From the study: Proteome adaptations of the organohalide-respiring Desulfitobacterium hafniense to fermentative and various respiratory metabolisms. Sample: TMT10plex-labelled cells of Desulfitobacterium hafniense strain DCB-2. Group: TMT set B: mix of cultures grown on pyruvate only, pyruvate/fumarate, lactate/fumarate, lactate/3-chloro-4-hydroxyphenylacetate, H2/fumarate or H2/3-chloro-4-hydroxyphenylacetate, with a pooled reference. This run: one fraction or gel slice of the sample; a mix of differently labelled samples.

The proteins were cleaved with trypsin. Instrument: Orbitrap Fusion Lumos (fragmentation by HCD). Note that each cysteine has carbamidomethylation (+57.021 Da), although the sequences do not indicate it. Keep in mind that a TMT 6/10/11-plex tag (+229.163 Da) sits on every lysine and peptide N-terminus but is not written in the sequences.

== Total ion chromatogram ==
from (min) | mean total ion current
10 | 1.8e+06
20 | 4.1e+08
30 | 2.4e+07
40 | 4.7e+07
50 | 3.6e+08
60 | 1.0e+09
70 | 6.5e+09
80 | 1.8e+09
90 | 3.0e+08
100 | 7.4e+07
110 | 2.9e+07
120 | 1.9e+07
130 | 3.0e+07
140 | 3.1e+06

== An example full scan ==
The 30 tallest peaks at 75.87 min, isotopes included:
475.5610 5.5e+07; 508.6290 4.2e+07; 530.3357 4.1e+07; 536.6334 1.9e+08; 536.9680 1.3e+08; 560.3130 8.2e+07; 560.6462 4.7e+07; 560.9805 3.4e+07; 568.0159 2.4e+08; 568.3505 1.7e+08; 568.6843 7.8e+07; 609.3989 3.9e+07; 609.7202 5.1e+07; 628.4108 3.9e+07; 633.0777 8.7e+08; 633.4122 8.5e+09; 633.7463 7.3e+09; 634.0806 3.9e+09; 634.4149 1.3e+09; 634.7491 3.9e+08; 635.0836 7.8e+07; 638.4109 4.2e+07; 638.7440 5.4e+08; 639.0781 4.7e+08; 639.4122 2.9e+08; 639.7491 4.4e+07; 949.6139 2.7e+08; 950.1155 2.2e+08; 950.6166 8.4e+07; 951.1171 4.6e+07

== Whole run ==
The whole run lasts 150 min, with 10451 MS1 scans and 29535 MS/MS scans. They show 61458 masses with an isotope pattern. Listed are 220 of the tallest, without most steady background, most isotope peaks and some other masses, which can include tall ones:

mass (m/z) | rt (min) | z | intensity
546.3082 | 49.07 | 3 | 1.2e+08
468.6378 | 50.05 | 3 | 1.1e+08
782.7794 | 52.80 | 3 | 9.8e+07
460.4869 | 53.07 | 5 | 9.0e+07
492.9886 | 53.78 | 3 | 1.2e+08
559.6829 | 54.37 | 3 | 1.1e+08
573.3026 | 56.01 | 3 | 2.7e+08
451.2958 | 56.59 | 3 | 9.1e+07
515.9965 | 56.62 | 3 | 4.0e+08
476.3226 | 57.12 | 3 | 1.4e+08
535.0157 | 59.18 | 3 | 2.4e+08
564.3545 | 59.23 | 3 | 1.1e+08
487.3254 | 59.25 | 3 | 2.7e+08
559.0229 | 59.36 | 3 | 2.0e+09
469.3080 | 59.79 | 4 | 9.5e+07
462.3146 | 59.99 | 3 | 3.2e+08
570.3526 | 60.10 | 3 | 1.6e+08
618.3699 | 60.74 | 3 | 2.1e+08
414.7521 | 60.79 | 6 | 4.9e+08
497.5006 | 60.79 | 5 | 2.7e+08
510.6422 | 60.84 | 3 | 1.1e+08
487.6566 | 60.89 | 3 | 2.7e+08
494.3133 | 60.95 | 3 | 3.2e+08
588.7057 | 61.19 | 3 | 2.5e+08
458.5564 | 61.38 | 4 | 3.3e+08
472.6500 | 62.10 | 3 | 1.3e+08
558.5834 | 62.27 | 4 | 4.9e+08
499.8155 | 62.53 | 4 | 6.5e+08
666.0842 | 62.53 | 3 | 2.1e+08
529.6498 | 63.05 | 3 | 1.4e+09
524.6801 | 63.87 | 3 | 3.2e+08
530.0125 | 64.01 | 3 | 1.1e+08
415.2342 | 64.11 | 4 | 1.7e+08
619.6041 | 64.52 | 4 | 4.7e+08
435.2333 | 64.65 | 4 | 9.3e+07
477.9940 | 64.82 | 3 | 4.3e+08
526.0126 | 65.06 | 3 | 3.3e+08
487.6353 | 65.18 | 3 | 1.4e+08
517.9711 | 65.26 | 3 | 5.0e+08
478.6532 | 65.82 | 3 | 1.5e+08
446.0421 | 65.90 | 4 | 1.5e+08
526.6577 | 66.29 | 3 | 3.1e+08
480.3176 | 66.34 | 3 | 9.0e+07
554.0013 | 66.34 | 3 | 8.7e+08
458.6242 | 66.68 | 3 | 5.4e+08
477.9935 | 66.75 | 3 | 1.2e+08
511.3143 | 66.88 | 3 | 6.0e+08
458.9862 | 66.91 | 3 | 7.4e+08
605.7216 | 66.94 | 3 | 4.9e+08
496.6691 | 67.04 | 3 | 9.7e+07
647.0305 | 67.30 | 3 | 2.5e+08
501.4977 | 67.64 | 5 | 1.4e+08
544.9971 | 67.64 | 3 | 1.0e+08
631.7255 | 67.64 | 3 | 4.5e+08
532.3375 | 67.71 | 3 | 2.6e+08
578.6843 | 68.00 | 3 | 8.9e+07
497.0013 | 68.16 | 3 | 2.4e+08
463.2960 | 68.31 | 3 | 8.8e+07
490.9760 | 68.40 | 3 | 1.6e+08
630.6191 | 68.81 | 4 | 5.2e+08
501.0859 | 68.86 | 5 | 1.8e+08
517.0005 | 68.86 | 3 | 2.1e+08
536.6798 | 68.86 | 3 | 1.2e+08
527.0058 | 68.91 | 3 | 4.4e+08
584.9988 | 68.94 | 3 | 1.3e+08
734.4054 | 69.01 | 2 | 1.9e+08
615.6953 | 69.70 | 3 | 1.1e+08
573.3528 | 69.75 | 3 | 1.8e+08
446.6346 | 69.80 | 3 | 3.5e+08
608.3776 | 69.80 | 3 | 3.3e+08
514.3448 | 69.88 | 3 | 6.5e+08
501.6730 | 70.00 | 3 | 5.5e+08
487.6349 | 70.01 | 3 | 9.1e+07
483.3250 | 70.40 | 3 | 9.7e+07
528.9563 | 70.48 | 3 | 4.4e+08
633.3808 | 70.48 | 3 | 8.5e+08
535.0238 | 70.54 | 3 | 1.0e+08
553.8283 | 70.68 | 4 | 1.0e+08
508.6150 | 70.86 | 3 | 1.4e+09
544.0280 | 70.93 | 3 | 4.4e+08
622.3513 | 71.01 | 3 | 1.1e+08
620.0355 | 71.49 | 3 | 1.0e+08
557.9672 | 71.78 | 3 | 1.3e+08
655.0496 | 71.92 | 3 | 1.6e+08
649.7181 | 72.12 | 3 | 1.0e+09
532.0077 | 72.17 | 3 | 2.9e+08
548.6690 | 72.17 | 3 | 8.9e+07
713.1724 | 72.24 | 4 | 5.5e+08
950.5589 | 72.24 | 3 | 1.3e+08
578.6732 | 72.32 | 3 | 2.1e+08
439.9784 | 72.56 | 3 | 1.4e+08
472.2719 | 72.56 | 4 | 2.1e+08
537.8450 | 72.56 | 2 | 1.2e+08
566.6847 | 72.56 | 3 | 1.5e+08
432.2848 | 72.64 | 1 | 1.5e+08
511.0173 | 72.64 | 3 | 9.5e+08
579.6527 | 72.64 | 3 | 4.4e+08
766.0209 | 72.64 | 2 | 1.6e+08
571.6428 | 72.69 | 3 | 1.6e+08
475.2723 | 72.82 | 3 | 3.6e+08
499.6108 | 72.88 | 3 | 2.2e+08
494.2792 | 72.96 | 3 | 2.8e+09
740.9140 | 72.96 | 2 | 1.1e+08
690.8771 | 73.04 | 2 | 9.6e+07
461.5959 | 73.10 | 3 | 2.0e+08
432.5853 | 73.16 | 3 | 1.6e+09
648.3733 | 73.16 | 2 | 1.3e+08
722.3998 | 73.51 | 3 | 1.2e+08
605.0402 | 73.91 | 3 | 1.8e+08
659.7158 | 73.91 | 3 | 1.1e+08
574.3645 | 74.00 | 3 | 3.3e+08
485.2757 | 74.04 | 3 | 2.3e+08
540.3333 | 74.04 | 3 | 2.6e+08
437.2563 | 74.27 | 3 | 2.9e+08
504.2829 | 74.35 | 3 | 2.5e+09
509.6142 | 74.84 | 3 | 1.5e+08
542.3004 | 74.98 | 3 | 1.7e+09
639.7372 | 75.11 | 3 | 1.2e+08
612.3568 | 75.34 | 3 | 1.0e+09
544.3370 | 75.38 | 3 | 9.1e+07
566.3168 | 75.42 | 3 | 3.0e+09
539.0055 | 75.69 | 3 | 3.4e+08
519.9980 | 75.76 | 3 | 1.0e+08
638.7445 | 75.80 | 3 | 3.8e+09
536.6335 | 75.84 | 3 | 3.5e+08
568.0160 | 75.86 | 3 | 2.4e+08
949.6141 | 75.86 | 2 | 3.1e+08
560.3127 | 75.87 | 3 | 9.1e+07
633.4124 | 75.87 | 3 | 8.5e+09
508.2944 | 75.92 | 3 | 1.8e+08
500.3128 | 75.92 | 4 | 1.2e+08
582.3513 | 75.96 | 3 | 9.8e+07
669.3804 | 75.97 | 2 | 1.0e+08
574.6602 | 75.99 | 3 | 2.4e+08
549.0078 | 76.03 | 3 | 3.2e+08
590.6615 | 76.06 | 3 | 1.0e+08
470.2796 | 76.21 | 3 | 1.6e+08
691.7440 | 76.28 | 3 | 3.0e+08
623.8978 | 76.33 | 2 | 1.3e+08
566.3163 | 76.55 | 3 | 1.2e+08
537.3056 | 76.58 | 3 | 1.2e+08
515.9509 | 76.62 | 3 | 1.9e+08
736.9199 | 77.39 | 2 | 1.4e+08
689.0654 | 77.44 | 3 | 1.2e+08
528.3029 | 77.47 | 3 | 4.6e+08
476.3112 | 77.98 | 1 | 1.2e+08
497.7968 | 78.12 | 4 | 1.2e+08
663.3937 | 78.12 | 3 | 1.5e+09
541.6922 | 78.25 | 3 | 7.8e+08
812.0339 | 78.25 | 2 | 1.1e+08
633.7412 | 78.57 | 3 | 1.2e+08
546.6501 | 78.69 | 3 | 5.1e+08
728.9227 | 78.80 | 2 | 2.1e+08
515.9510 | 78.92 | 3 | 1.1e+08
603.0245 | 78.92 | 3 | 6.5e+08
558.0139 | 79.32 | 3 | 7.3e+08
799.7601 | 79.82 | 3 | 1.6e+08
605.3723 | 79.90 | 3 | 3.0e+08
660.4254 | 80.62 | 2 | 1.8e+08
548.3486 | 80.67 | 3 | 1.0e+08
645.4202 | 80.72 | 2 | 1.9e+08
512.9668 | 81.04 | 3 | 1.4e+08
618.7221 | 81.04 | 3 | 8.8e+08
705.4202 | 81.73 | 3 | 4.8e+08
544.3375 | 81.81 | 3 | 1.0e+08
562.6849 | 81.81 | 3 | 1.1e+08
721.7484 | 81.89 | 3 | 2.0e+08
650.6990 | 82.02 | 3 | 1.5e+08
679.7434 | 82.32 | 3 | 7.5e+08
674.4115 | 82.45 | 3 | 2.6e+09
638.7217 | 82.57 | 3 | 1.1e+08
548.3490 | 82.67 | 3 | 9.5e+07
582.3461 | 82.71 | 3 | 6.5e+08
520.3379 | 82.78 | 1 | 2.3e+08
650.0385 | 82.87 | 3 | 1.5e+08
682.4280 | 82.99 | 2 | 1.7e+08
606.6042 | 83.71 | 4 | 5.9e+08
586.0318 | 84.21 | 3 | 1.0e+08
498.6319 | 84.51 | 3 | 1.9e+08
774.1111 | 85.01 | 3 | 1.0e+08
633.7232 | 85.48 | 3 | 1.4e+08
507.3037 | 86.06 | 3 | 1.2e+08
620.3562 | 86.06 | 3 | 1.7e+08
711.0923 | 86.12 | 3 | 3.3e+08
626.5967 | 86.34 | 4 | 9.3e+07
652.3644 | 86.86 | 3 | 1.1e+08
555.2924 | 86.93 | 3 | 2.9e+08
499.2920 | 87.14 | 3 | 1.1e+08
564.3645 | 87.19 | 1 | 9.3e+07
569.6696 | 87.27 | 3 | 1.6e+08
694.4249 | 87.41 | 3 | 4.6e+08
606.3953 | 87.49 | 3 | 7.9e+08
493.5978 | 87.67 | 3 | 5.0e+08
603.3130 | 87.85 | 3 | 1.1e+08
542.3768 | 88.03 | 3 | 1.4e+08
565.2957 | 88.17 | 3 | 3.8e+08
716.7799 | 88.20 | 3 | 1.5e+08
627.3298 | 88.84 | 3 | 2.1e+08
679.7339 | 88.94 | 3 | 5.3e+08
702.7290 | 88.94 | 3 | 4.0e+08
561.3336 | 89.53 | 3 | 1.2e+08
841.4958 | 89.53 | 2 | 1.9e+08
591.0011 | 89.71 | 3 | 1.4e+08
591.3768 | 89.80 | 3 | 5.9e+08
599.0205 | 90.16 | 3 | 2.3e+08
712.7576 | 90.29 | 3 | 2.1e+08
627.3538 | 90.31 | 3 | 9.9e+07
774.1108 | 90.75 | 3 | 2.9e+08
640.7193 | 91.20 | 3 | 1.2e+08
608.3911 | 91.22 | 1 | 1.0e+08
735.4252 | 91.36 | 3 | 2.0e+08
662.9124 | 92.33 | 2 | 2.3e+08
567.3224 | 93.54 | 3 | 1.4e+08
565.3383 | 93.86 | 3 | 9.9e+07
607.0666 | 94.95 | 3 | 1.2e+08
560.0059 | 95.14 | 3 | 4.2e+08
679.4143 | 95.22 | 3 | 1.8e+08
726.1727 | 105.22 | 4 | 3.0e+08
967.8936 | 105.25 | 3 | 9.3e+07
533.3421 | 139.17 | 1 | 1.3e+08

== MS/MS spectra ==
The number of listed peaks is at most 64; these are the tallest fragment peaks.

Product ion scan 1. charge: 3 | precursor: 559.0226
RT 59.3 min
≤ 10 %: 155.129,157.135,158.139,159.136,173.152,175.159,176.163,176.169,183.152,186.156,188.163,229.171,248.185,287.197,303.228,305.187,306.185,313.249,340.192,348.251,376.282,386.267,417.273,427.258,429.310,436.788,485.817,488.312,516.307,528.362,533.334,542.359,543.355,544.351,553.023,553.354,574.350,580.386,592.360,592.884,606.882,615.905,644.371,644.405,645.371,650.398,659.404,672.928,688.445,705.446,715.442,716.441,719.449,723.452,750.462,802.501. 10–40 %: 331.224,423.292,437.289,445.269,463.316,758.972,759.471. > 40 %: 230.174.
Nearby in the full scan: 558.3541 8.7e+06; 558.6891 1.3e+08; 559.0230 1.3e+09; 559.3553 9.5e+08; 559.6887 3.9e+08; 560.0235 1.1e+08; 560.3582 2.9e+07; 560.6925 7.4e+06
Top hit: TNAKPIESK
Estimated probability: 99%
Annotated peaks:
* 230.174 = whole tag
* 303.228 = a1
* 331.224 = b1
* 340.192 = int(PIE)
* 376.282 = y1
* 417.273 = a2
* 427.258 = b2-H2O
* 437.289 = b4^2
* 445.269 = b2
* 463.316 = y2
* 485.817 = b5^2
* 488.312 = a3
* 516.307 = b3
* 542.359 = b6^2
* 543.355 = int(NAK)
* 553.023 = parent-H2O^3
* 553.354 = parent-NH3^3
* 574.350 = y3-H2O
* 580.386 = y6^2
* 592.360 = y3
* 606.882 = b7^2
* 615.905 = y7^2
* 650.398 = b8^2
* 672.928 = y8^2
* 705.446 = y4
* 802.501 = y5

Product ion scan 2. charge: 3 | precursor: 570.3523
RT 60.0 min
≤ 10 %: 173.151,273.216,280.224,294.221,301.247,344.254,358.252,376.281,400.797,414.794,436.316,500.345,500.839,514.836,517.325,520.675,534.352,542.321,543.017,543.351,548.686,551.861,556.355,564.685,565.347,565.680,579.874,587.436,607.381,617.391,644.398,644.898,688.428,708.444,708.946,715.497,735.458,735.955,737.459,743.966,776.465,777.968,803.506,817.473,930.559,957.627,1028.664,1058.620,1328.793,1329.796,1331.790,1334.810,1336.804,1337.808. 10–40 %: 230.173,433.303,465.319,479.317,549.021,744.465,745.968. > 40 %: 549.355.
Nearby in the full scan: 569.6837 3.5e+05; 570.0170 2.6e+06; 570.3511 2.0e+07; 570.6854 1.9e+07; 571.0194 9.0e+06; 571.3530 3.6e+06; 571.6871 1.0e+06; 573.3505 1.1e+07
Top hit: KQLEAM(+15.99)TGK
Estimated probability: 99%
Annotated peaks:
* 230.173 = whole tag
* 294.221 = b1^2
* 358.252 = b2^2
* 376.281 = y1
* 414.794 = b3^2
* 433.303 = y2
* 479.317 = b4^2
* 514.836 = b5^2
* 517.325 = y3-NH3
* 534.352 = y3
* 549.021 = parent-CH4SO^3
* 587.436 = b1
* 617.391 = y4-CH4SO
* 688.428 = y5-CH4SO
* 715.497 = b2
* 817.473 = y6-CH4SO
* 930.559 = y7-CH4SO
* 957.627 = b4
* 1028.664 = b5
* 1058.620 = y8-CH4SO

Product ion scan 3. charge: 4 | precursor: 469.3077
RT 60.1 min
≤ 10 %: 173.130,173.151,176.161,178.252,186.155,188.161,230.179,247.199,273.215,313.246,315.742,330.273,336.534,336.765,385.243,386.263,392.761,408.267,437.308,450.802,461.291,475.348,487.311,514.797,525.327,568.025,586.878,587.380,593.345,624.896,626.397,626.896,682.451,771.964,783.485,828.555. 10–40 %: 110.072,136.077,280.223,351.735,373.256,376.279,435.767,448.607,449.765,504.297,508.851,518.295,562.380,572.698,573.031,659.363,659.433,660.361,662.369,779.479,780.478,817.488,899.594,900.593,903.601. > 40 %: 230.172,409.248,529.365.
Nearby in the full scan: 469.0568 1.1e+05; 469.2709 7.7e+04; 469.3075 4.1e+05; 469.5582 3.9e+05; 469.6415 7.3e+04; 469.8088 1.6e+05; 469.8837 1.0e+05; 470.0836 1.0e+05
Top hit: KDDPNLKK
Estimated probability: 95%
Annotated peaks:
* 230.172 = whole tag
* 351.735 = b2^2
* 376.279 = y1
* 409.248 = b3^2
* 514.797 = b5^2
* 529.365 = y5^2
* 586.878 = y6^2
* 587.380 = y6^2 iso1
* 682.451 = int(PNLK)
* 817.488 = b3

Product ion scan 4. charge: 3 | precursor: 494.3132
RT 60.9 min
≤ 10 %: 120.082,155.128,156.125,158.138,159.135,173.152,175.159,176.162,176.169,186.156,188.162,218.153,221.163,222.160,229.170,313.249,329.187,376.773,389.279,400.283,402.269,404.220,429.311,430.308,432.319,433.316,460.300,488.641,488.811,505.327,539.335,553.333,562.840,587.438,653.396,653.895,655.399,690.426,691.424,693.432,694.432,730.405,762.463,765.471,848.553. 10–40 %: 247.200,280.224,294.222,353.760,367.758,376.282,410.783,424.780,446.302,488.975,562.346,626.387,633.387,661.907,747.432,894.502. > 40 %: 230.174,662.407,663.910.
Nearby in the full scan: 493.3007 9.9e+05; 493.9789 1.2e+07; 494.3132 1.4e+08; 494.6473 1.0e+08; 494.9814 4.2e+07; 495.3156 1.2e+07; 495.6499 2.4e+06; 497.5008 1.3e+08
Top hit: KFNAGEK
Estimated probability: 99%
Annotated peaks:
* 120.082 = F immonium
* 230.174 = whole tag
* 294.222 = b1^2
* 367.758 = b2^2
* 376.282 = y1
* 424.780 = b3^2
* 460.300 = b4^2
* 488.641 = parent-NH3^3
* 488.811 = b5^2
* 488.975 = parent-NH3^3 iso1
* 505.327 = y2
* 553.333 = b6^2
* 562.346 = y3
* 587.438 = b1
* 633.387 = y4
* 730.405 = y5-NH3
* 747.432 = y5
* 848.553 = b3
* 894.502 = y6

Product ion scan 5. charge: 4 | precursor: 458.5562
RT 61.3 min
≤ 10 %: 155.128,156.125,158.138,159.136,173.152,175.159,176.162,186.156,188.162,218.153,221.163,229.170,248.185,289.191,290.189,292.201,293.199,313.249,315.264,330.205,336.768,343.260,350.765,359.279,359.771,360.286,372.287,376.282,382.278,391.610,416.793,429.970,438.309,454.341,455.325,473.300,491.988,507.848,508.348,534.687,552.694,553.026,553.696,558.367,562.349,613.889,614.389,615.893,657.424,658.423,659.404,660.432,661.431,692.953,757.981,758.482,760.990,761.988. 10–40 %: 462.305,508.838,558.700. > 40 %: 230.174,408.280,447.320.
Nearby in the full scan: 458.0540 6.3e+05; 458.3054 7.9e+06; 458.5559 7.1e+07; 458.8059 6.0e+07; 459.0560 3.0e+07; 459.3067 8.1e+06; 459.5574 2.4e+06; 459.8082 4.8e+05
Top hit: LKDKPDAK
Estimated probability: 99%
Annotated peaks:
* 230.174 = whole tag
* 315.264 = a1
* 330.205 = y4^2
* 343.260 = b1
* 350.765 = b2^2
* 376.282 = y1
* 391.610 = b4^3
* 408.280 = b3^2
* 447.320 = y2
* 455.325 = int(KP)
* 462.305 = b6^3
* 473.300 = int(KD)
* 508.838 = y5^2
* 562.349 = y3
* 659.404 = y4
* 692.953 = b6^2

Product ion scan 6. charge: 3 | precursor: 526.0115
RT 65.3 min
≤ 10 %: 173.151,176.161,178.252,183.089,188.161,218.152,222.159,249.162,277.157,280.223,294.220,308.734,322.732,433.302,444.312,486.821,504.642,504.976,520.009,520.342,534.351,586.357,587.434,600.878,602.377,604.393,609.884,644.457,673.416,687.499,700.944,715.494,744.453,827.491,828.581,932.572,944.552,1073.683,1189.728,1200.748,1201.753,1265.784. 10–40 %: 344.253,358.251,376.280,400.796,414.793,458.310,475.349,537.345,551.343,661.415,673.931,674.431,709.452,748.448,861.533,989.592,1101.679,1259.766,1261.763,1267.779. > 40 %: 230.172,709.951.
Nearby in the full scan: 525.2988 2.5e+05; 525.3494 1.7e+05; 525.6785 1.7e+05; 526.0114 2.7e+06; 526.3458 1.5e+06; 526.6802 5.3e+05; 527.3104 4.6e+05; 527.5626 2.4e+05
Top hit: KGALSGEVK
Estimated probability: 99%
Annotated peaks:
* 230.172 = whole tag
* 294.220 = b1^2
* 322.732 = b2^2
* 358.251 = b3^2
* 376.280 = y1
* 414.793 = b4^2
* 458.310 = b5^2
* 475.349 = y2
* 486.821 = b6^2
* 520.009 = parent-H2O^3
* 520.342 = parent-H2O^3 iso1
* 551.343 = b7^2
* 587.434 = b1
* 600.878 = b8^2
* 604.393 = y3
* 644.457 = b2
* 661.415 = y4
* 687.499 = a3
* 715.494 = b3
* 748.448 = y5
* 828.581 = b4
* 861.533 = y6
* 932.572 = y7
* 989.592 = y8
* 1073.683 = a7
* 1101.679 = b7
* 1200.748 = b8
* 1201.753 = b8 iso1

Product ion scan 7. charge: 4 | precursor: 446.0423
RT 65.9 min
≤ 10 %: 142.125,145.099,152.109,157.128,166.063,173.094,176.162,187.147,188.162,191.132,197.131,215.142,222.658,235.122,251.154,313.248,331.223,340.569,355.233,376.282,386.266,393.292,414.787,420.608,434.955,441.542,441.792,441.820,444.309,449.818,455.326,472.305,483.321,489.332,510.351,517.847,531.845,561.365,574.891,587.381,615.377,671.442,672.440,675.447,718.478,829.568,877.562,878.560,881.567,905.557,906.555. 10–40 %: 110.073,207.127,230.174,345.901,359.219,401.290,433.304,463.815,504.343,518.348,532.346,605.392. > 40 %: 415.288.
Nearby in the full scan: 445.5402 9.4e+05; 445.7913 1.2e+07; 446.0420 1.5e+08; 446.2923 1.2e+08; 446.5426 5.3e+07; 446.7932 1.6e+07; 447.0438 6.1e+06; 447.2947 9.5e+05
Top hit: EIKPHLTAGK
Estimated probability: 99%
Annotated peaks:
* 110.073 = H immonium
* 145.099 = int(TA-CO)
* 173.094 = int(TA)
* 187.147 = int(LT-CO)
* 197.131 = int(LT-H2O)
* 207.127 = int(PH-CO)
* 215.142 = int(LT)
* 230.174 = whole tag
* 235.122 = int(PH)
* 251.154 = int(HL)
* 331.223 = a1
* 355.233 = b5^3
* 359.219 = b1
* 376.282 = y1
* 415.288 = b3^2
* 433.304 = y2
* 441.542 = parent-H2O^4
* 441.792 = parent-NH3^4
* 444.309 = a2
* 455.326 = int(KP)
* 463.815 = b4^2
* 472.305 = b2
* 504.343 = y3
* 532.346 = b5^2
* 587.381 = y4-H2O
* 605.392 = y4
* 718.478 = y5
* 829.568 = b3

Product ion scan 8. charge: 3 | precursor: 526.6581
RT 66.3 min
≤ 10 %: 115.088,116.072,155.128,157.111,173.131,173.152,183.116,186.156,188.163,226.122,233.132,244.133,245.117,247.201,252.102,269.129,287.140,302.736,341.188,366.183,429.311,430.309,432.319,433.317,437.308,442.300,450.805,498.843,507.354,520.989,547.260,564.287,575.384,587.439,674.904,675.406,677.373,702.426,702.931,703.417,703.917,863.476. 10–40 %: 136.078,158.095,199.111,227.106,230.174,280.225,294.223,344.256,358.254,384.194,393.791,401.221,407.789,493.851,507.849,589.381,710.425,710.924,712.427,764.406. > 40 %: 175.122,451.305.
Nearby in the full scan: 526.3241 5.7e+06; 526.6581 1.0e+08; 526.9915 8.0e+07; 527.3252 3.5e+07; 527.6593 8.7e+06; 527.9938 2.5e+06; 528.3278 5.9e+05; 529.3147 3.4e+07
Top hit: KQVSIYPER
Estimated probability: 99%
Annotated peaks:
* 136.078 = Y immonium
* 157.111 = y1-H2O
* 158.095 = y1-NH3
* 175.122 = y1
* 199.111 = int(PE-CO)
* 227.106 = int(PE)
* 230.174 = whole tag
* 287.140 = y2-NH3
* 294.223 = b1^2
* 358.254 = b2^2
* 384.194 = y3-NH3
* 401.221 = y3
* 407.789 = b3^2
* 442.300 = b4-H2O^2
* 451.305 = b4^2
* 498.843 = b5-H2O^2
* 507.849 = b5^2
* 520.989 = parent-NH3^3
* 547.260 = y4-NH3
* 564.287 = y4
* 587.439 = b1
* 589.381 = b6^2
* 677.373 = y5
* 702.426 = b8^2
* 702.931 = b8^2 iso1
* 764.406 = y6
* 863.476 = y7

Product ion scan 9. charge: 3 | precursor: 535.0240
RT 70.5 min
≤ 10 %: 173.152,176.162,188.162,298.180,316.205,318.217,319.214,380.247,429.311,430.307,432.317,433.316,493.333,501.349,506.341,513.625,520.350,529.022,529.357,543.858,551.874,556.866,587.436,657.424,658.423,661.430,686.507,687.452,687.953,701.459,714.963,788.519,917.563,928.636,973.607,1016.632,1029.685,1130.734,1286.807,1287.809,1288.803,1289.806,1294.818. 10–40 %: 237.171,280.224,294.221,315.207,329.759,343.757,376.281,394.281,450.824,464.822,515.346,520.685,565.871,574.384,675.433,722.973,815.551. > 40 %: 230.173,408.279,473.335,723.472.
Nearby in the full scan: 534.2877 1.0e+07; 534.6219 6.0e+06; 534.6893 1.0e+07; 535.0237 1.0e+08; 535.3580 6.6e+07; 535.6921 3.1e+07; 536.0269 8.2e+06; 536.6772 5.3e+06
Top hit: KVEITTPK
Estimated probability: 99%
Annotated peaks:
* 230.173 = whole tag
* 237.171 = y2^2
* 294.221 = b1^2
* 343.757 = b2^2
* 376.281 = y1
* 408.279 = b3^2
* 464.822 = b4^2
* 473.335 = y2
* 506.341 = b5-H2O^2
* 515.346 = b5^2
* 529.022 = parent-H2O^3
* 529.357 = parent-H2O^3 iso1
* 556.866 = b6-H2O^2
* 565.871 = b6^2
* 574.384 = y3
* 587.436 = b1
* 657.424 = y4-H2O
* 675.433 = y4
* 686.507 = b2
* 788.519 = y5
* 815.551 = b3
* 917.563 = y6
* 928.636 = b4
* 1016.632 = y7
* 1029.685 = b5
* 1130.734 = b6

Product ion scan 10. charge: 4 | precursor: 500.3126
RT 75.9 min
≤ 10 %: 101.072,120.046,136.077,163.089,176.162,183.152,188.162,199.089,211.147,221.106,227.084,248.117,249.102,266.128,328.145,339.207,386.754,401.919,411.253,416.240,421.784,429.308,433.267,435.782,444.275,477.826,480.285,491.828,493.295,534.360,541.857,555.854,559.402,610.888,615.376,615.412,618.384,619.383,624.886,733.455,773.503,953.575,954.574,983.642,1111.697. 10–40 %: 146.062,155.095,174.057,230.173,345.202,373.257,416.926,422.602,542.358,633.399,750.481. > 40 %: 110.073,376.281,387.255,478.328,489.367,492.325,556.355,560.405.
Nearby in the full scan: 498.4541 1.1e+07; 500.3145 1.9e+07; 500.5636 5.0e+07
Top hit: DAKPLQHW(+3.99)ALK
Estimated probability: 90%
Annotated peaks:
* 101.072 = Q immonium
* 110.073 = H immonium
* 183.152 = int(PL-CO)
* 211.147 = int(PL)
* 230.173 = whole tag
* 266.128 = int(QH)
* 328.145 = int(HW(+3.99))
* 339.207 = y6^3
* 345.202 = b1
* 376.281 = y1
* 387.255 = b3^2
* 416.240 = b2
* 416.926 = b7^3
* 429.308 = int(AK)
* 435.782 = b4^2
* 444.275 = y5^2
* 480.285 = b8^3
* 489.367 = y2
* 492.325 = b5^2
* 556.355 = b6^2
* 560.405 = y3
* 624.886 = b7^2
* 733.455 = y4-NH3
* 750.481 = y4
* 773.503 = b3
* 983.642 = b5
* 1111.697 = b6

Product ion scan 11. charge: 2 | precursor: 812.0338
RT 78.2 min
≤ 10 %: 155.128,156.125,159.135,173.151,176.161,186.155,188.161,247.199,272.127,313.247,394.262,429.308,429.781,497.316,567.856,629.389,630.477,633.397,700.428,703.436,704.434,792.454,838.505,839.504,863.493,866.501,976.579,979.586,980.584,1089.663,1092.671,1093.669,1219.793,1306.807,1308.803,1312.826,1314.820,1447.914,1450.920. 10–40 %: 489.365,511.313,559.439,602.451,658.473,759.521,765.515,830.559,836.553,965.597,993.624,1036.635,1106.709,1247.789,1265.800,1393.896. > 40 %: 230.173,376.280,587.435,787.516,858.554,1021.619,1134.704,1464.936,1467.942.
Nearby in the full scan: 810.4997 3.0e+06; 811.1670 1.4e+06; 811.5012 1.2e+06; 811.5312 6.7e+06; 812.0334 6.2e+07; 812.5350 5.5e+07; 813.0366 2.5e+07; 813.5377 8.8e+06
Top hit: KAEAYLLK
Estimated probability: 99%
Annotated peaks:
* 230.173 = whole tag
* 272.127 = int(AEA)
* 376.280 = y1
* 429.781 = b4^2
* 489.365 = y2
* 511.313 = b5^2
* 559.439 = a1
* 567.856 = b6^2
* 587.435 = b1
* 602.451 = y3
* 630.477 = a2
* 658.473 = b2
* 759.521 = a3
* 765.515 = y4
* 787.516 = b3
* 830.559 = a4
* 836.553 = y5
* 858.554 = b4
* 965.597 = y6
* 993.624 = a5
* 1021.619 = b5
* 1036.635 = y7
* 1106.709 = a6
* 1134.704 = b6
* 1219.793 = a7
* 1247.789 = b7

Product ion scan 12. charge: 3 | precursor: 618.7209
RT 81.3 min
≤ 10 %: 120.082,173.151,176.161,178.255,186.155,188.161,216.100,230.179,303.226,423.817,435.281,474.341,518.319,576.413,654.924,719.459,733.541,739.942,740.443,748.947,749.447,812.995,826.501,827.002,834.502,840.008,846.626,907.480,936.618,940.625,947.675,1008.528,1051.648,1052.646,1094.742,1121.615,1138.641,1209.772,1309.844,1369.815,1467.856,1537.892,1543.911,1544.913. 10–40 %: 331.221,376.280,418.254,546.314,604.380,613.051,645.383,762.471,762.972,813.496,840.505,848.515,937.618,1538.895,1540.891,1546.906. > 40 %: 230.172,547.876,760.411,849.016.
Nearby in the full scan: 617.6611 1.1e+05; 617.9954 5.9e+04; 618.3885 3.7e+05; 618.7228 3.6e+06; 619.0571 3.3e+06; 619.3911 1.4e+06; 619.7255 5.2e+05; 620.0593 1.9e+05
Top hit: TSQVDFTLKK
Estimated probability: 99%
Annotated peaks:
* 120.082 = F immonium
* 230.172 = whole tag
* 303.226 = a1
* 331.221 = b1
* 376.280 = y1
* 418.254 = b2
* 423.817 = y3^2
* 474.341 = y4^2
* 518.319 = a3
* 546.314 = b3
* 547.876 = y5^2
* 613.051 = parent-NH3^3
* 645.383 = b4
* 654.924 = y7^2
* 733.541 = y2
* 739.942 = b9^2
* 740.443 = b9^2 iso1
* 760.411 = b5
* 762.471 = y9^2
* 762.972 = y9^2 iso1
* 846.626 = y3
* 907.480 = b6
* 947.675 = y4
* 1008.528 = b7
* 1094.742 = y5
* 1121.615 = b8
* 1209.772 = y6

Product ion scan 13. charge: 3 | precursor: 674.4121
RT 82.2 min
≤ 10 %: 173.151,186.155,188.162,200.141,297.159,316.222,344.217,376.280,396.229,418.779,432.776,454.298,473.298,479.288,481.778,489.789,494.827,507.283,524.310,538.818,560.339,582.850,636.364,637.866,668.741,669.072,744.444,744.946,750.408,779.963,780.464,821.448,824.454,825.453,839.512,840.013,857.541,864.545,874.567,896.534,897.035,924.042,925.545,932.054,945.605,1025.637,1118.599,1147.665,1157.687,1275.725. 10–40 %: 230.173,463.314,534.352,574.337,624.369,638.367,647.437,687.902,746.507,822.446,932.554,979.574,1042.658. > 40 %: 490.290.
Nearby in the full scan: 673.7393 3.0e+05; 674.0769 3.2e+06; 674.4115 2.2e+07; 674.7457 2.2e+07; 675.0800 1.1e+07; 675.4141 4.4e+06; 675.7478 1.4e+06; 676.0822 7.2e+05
Top hit: NYKDPAQVLASK
Estimated probability: 99%
Annotated peaks:
* 230.173 = whole tag
* 297.159 = int(PAQ)
* 316.222 = a1
* 344.217 = b1
* 376.280 = y1
* 396.229 = int(PAQV)
* 432.776 = b3^2
* 463.314 = y2
* 473.298 = int(KD)
* 479.288 = a2
* 481.778 = b4-NH3^2
* 490.290 = b4^2
* 507.283 = b2
* 534.352 = y3
* 538.818 = b5^2
* 574.337 = b6^2
* 636.364 = int(YKD)
* 638.367 = b7^2
* 647.437 = y4
* 668.741 = parent-NH3^3
* 669.072 = parent-NH3^3 iso1
* 687.902 = b8^2
* 744.444 = b9^2
* 744.946 = b9^2 iso1
* 746.507 = y5
* 779.963 = b10^2
* 780.464 = b10^2 iso1
* 839.512 = y11^2
* 840.013 = y11^2 iso1
* 857.541 = y6-NH3
* 864.545 = b3
* 874.567 = y6
* 945.605 = y7
* 979.574 = b4
* 1025.637 = y8-NH3
* 1042.658 = y8
* 1147.665 = b6
* 1157.687 = y9
* 1275.725 = b7

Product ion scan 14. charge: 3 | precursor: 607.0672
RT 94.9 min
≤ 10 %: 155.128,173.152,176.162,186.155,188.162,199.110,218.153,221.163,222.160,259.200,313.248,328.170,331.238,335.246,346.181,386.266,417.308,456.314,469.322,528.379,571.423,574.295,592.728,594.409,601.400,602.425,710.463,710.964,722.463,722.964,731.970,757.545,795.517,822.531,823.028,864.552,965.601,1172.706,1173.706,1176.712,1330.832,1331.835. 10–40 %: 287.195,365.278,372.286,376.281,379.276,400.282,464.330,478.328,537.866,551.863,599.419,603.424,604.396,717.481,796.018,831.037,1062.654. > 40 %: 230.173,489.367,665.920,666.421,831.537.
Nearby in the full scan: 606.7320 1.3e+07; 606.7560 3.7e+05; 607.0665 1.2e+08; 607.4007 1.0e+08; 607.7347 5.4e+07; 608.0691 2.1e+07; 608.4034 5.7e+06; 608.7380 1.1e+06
Top hit: GIKPTFIDLK
Estimated probability: 99%
Annotated peaks:
* 199.110 = int(PT)
* 230.173 = whole tag
* 259.200 = a1
* 287.195 = b1
* 328.170 = int(PTF-H2O)
* 346.181 = int(PTF)
* 372.286 = a2
* 376.281 = y1
* 379.276 = b3^2
* 400.282 = b2
* 469.322 = b5-H2O^2
* 478.328 = b5^2
* 489.367 = y2
* 551.863 = b6^2
* 574.295 = int(PTFID)
* 604.396 = y3
* 665.920 = b8^2
* 666.421 = b8^2 iso1
* 710.463 = y8^2
* 710.964 = y8^2 iso1
* 717.481 = y4
* 722.463 = b9^2
* 722.964 = b9^2 iso1
* 757.545 = b3
* 864.552 = y5
* 965.601 = y6
* 1062.654 = y7
* 1330.832 = b8
* 1331.835 = b8 iso1

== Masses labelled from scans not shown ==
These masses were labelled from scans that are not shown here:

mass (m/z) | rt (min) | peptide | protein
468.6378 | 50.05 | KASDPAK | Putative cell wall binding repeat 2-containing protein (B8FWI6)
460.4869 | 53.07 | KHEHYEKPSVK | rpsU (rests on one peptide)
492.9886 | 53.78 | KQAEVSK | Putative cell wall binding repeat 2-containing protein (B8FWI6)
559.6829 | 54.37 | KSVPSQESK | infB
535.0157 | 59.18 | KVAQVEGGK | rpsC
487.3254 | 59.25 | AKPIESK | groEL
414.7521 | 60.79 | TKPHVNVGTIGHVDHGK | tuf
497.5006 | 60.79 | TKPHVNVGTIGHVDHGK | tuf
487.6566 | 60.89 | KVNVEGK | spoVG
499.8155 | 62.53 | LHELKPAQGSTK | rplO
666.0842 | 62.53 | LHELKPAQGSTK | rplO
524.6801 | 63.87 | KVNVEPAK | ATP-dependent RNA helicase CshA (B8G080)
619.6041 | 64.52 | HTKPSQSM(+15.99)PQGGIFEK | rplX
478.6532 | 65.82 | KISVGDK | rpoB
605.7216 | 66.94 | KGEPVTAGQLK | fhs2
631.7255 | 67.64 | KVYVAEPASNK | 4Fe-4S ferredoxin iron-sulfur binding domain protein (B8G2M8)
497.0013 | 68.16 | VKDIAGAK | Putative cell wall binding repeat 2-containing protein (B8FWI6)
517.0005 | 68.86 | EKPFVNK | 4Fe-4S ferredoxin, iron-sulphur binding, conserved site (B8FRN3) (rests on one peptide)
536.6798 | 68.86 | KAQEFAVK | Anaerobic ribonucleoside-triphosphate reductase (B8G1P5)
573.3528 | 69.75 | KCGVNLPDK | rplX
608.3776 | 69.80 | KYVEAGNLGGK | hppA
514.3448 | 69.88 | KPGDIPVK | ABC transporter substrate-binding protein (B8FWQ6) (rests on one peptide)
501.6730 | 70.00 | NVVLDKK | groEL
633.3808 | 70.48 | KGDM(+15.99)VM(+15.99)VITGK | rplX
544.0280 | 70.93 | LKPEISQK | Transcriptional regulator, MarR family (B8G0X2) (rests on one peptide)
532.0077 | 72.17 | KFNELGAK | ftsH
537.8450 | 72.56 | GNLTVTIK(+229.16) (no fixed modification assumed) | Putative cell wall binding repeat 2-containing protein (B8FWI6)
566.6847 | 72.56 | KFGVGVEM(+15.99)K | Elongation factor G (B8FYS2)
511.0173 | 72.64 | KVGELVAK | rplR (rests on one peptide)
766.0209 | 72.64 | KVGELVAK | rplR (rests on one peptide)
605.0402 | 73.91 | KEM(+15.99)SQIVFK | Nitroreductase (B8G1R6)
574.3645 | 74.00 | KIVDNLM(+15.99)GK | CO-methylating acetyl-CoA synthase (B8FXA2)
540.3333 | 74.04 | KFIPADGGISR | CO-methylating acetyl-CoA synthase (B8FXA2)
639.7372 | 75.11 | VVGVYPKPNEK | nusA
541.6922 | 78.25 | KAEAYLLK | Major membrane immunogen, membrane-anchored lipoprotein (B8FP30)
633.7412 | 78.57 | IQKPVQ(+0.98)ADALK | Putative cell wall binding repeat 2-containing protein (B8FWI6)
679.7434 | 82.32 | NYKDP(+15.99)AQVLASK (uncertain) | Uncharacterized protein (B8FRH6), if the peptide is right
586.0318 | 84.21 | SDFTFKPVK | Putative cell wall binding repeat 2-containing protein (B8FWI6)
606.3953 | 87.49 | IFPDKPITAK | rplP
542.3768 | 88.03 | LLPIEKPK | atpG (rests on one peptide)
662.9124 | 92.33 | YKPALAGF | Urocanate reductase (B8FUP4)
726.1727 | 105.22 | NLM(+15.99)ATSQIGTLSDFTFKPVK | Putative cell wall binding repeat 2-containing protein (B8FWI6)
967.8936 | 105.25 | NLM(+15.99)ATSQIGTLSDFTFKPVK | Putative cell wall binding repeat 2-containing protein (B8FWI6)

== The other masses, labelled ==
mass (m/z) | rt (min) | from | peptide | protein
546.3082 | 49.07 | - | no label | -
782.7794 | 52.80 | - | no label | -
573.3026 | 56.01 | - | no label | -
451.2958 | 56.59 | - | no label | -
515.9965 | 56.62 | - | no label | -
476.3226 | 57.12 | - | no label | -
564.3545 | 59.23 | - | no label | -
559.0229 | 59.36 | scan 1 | TNAKPIESK | groEL
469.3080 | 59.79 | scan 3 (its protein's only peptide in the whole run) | KDDPNLKK | Lipoprotein (B8FP12) (rests on one peptide)
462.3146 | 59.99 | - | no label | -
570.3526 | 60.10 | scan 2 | KQLEAM(+15.99)TGK | rpsC
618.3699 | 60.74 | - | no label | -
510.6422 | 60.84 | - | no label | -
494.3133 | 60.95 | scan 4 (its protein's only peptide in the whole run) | KFNAGEK | efp (rests on one peptide)
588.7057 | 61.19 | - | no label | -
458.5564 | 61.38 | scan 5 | LKDKPDAK | fhs1
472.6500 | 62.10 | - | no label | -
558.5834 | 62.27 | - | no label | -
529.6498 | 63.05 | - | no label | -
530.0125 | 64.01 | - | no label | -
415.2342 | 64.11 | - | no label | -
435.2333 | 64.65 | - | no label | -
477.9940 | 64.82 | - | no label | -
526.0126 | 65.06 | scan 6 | KGALSGEVK | PRC-barrel domain-containing protein (B8G023)
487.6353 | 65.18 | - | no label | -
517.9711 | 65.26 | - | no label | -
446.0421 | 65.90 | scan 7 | EIKPHLTAGK | ilvC
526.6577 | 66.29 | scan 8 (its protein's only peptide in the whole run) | KQVSIYPER | rpmA (rests on one peptide)
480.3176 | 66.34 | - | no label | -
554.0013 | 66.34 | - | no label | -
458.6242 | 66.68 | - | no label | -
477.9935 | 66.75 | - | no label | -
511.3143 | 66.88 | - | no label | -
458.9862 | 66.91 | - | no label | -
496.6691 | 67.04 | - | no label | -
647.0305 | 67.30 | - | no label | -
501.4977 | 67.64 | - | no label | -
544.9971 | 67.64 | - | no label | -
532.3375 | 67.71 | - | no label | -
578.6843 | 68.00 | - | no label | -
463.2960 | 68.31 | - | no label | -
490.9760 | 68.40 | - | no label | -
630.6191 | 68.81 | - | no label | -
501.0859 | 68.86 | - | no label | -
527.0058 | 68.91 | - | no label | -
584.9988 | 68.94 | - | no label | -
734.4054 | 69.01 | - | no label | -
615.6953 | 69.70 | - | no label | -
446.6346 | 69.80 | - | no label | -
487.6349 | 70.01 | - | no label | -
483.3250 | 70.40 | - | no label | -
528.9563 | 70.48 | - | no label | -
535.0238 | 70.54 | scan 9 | KVEITTPK | CheC, inhibitor of MCP methylation / FliN fusion protein (B8FTQ8)
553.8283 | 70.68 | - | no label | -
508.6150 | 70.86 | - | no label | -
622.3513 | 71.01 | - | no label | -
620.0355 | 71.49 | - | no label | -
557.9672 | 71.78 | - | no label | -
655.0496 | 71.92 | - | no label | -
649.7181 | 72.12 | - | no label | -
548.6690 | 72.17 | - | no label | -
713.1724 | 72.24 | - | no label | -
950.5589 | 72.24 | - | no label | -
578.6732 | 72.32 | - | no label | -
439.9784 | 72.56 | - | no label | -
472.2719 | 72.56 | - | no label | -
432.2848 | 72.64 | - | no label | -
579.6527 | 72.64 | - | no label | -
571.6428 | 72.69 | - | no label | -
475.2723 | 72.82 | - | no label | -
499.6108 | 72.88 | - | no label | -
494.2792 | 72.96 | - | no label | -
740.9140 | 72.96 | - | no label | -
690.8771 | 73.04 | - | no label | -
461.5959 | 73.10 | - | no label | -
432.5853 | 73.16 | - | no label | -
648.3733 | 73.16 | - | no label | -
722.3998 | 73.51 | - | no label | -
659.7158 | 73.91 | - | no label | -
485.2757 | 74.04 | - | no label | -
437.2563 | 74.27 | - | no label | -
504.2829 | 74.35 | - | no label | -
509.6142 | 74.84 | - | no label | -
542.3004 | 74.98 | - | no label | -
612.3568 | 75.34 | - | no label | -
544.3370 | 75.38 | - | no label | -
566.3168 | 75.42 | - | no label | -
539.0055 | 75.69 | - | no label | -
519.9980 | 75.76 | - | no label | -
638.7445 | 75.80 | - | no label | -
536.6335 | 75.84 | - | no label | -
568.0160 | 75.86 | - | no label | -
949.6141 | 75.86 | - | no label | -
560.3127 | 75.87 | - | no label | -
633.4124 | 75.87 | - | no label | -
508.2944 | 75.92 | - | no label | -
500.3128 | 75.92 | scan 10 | DAKPLQHW(+3.99)ALK | Dihydropteroate synthase DHPS (B8FX97)
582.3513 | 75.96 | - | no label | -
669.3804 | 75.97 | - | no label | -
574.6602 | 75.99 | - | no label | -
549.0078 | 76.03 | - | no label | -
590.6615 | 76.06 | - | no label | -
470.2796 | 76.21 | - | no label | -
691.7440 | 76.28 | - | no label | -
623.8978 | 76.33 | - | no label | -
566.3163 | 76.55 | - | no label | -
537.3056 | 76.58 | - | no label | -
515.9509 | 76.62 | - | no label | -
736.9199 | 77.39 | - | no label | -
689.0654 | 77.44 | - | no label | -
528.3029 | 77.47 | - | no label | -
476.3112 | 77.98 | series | likely a PEG-type polymer or detergent, one of a series with steps of C2H4O | -
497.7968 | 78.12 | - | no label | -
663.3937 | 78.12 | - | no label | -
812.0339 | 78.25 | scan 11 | KAEAYLLK | Major membrane immunogen, membrane-anchored lipoprotein (B8FP30)
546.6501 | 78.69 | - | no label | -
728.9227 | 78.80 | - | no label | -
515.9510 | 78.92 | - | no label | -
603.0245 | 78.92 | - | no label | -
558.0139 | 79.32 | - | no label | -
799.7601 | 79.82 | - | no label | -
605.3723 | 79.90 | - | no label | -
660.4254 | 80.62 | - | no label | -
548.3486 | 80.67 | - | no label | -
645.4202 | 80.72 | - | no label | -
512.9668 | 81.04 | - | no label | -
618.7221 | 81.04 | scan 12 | TSQVDFTLKK | Putative cell wall binding repeat 2-containing protein (B8FWI6)
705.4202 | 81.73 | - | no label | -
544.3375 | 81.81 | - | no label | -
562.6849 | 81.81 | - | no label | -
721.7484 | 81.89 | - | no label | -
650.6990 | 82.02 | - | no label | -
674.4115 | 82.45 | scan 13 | NYKDPAQVLASK | Uncharacterized protein (B8FRH6)
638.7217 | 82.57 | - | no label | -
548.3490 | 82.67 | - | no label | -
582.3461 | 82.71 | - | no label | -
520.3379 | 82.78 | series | likely a PEG-type polymer or detergent, one of a series with steps of C2H4O | -
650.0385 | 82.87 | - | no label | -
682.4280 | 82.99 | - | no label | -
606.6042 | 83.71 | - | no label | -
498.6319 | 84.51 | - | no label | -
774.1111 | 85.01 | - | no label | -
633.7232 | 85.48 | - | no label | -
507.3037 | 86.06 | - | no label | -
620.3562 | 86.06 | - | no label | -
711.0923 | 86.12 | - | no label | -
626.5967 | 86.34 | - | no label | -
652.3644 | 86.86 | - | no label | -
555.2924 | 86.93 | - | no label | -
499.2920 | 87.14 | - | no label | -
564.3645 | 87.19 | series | likely a PEG-type polymer or detergent, one of a series with steps of C2H4O | -
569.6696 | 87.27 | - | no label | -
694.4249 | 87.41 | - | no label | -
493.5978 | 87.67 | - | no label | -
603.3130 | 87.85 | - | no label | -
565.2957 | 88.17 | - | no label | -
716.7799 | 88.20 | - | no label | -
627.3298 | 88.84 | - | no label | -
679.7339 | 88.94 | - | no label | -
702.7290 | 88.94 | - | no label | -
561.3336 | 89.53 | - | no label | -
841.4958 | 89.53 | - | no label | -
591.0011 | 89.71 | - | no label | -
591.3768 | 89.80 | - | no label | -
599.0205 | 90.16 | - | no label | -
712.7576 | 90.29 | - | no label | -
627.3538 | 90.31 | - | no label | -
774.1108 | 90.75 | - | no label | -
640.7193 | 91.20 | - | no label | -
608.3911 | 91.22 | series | likely a PEG-type polymer or detergent, one of a series with steps of C2H4O | -
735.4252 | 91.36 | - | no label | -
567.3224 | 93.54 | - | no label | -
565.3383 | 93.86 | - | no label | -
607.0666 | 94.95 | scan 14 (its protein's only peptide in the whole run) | GIKPTFIDLK | DegT/DnrJ/EryC1/StrS aminotransferase (B8FZM3) (rests on one peptide)
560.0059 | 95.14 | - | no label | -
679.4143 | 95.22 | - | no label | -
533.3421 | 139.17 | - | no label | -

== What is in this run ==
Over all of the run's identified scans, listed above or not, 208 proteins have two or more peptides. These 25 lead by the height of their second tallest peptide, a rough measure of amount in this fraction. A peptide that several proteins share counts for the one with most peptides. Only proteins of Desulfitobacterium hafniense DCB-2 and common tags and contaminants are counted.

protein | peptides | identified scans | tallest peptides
Putative cell wall binding repeat 2-containing protein (Dhaf_4483, B8FWI6) | 65 | 157 | 3.8e+09 8.8e+08 3.0e+08
Chaperonin GroEL (groEL, B8FNT7) | 8 | 17 | 2.0e+09 5.5e+08 2.7e+08
Large ribosomal subunit protein uL24 (rplX, Q250M1) | 8 | 19 | 8.5e+08 4.7e+08 1.8e+08
CO-methylating acetyl-CoA synthase (Dhaf_2797, B8FXA2) | 4 | 7 | 3.3e+08 2.6e+08 2.9e+06
Small ribosomal subunit protein uS3 (rpsC, B8G1X2) | 7 | 12 | 2.4e+08 1.6e+08 3.4e+07
Uncharacterized protein (Dhaf_3720, B8FRH6) | 5 | 33 | 2.6e+09 7.9e+07 9.1e+05
CheC, inhibitor of MCP methylation / FliN fusion protein (Dhaf_4142, B8FTQ8) | 2 | 5 | 1.0e+08 7.5e+07
Major membrane immunogen, membrane-anchored lipoprotein (Dhaf_1503, B8FP30) | 10 | 16 | 7.8e+08 4.3e+07 1.0e+07
60 kDa inner membrane insertion protein (Dhaf_4959, B8G0L5) | 5 | 8 | 6.4e+07 3.4e+07 6.5e+06
Formate--tetrahydrofolate ligase 1 (fhs1, Q251P8) | 4 | 7 | 3.3e+08 3.4e+07 1.9e+05
Large ribosomal subunit protein uL2 (rplB, B8G1W9) | 12 | 16 | 5.1e+07 3.2e+07 1.1e+07
Formate--tetrahydrofolate ligase 2 (fhs2, Q24ZZ8) | 2 | 5 | 4.9e+08 2.6e+07
Large ribosomal subunit protein uL13 (rplM, B8FW04) | 6 | 8 | 3.8e+07 2.4e+07 9.9e+06
Anaerobic ribonucleoside-triphosphate reductase (Dhaf_0351, B8G1P5) | 4 | 7 | 1.2e+08 2.4e+07 1.6e+07
Peptidoglycan-binding LysM (Dhaf_2242, B8FSR2) | 9 | 13 | 2.8e+07 2.3e+07 5.8e+06
Protease 1 (P15636, Achromobacter lyticus), a common contaminant | 8 | 18 | 3.1e+07 2.0e+07 1.1e+07
Elongation factor G (Dhaf_2972, B8FYS2) | 3 | 4 | 1.5e+08 1.5e+07 1.7e+06
Putative septation protein SpoVG (spoVG, B8FY54) | 2 | 4 | 2.7e+08 1.5e+07
Protein translocase subunit SecA (secA, Q24MT3) | 4 | 7 | 1.8e+07 1.4e+07 1.7e+06
Small ribosomal subunit protein uS9 (rpsI, B8FW05) | 2 | 2 | 2.7e+07 1.4e+07
DNA topoisomerase 3 (topB, B8FZ29) | 2 | 3 | 1.6e+07 1.3e+07
Aldehyde oxidase and xanthine dehydrogenase molybdopterin binding (Dhaf_3146, B8G1B6) | 8 | 9 | 1.6e+07 1.2e+07 5.9e+06
Elongation factor Tu (tuf, B8G1W4) | 12 | 24 | 4.9e+08 1.1e+07 6.2e+06
4Fe-4S ferredoxin (Dhaf_0249, B8G0P8) | 5 | 7 | 6.8e+07 1.1e+07 2.2e+06
Small ribosomal subunit protein uS19 (rpsS, B8G1X0) | 6 | 9 | 2.3e+07 9.5e+06 1.2e+06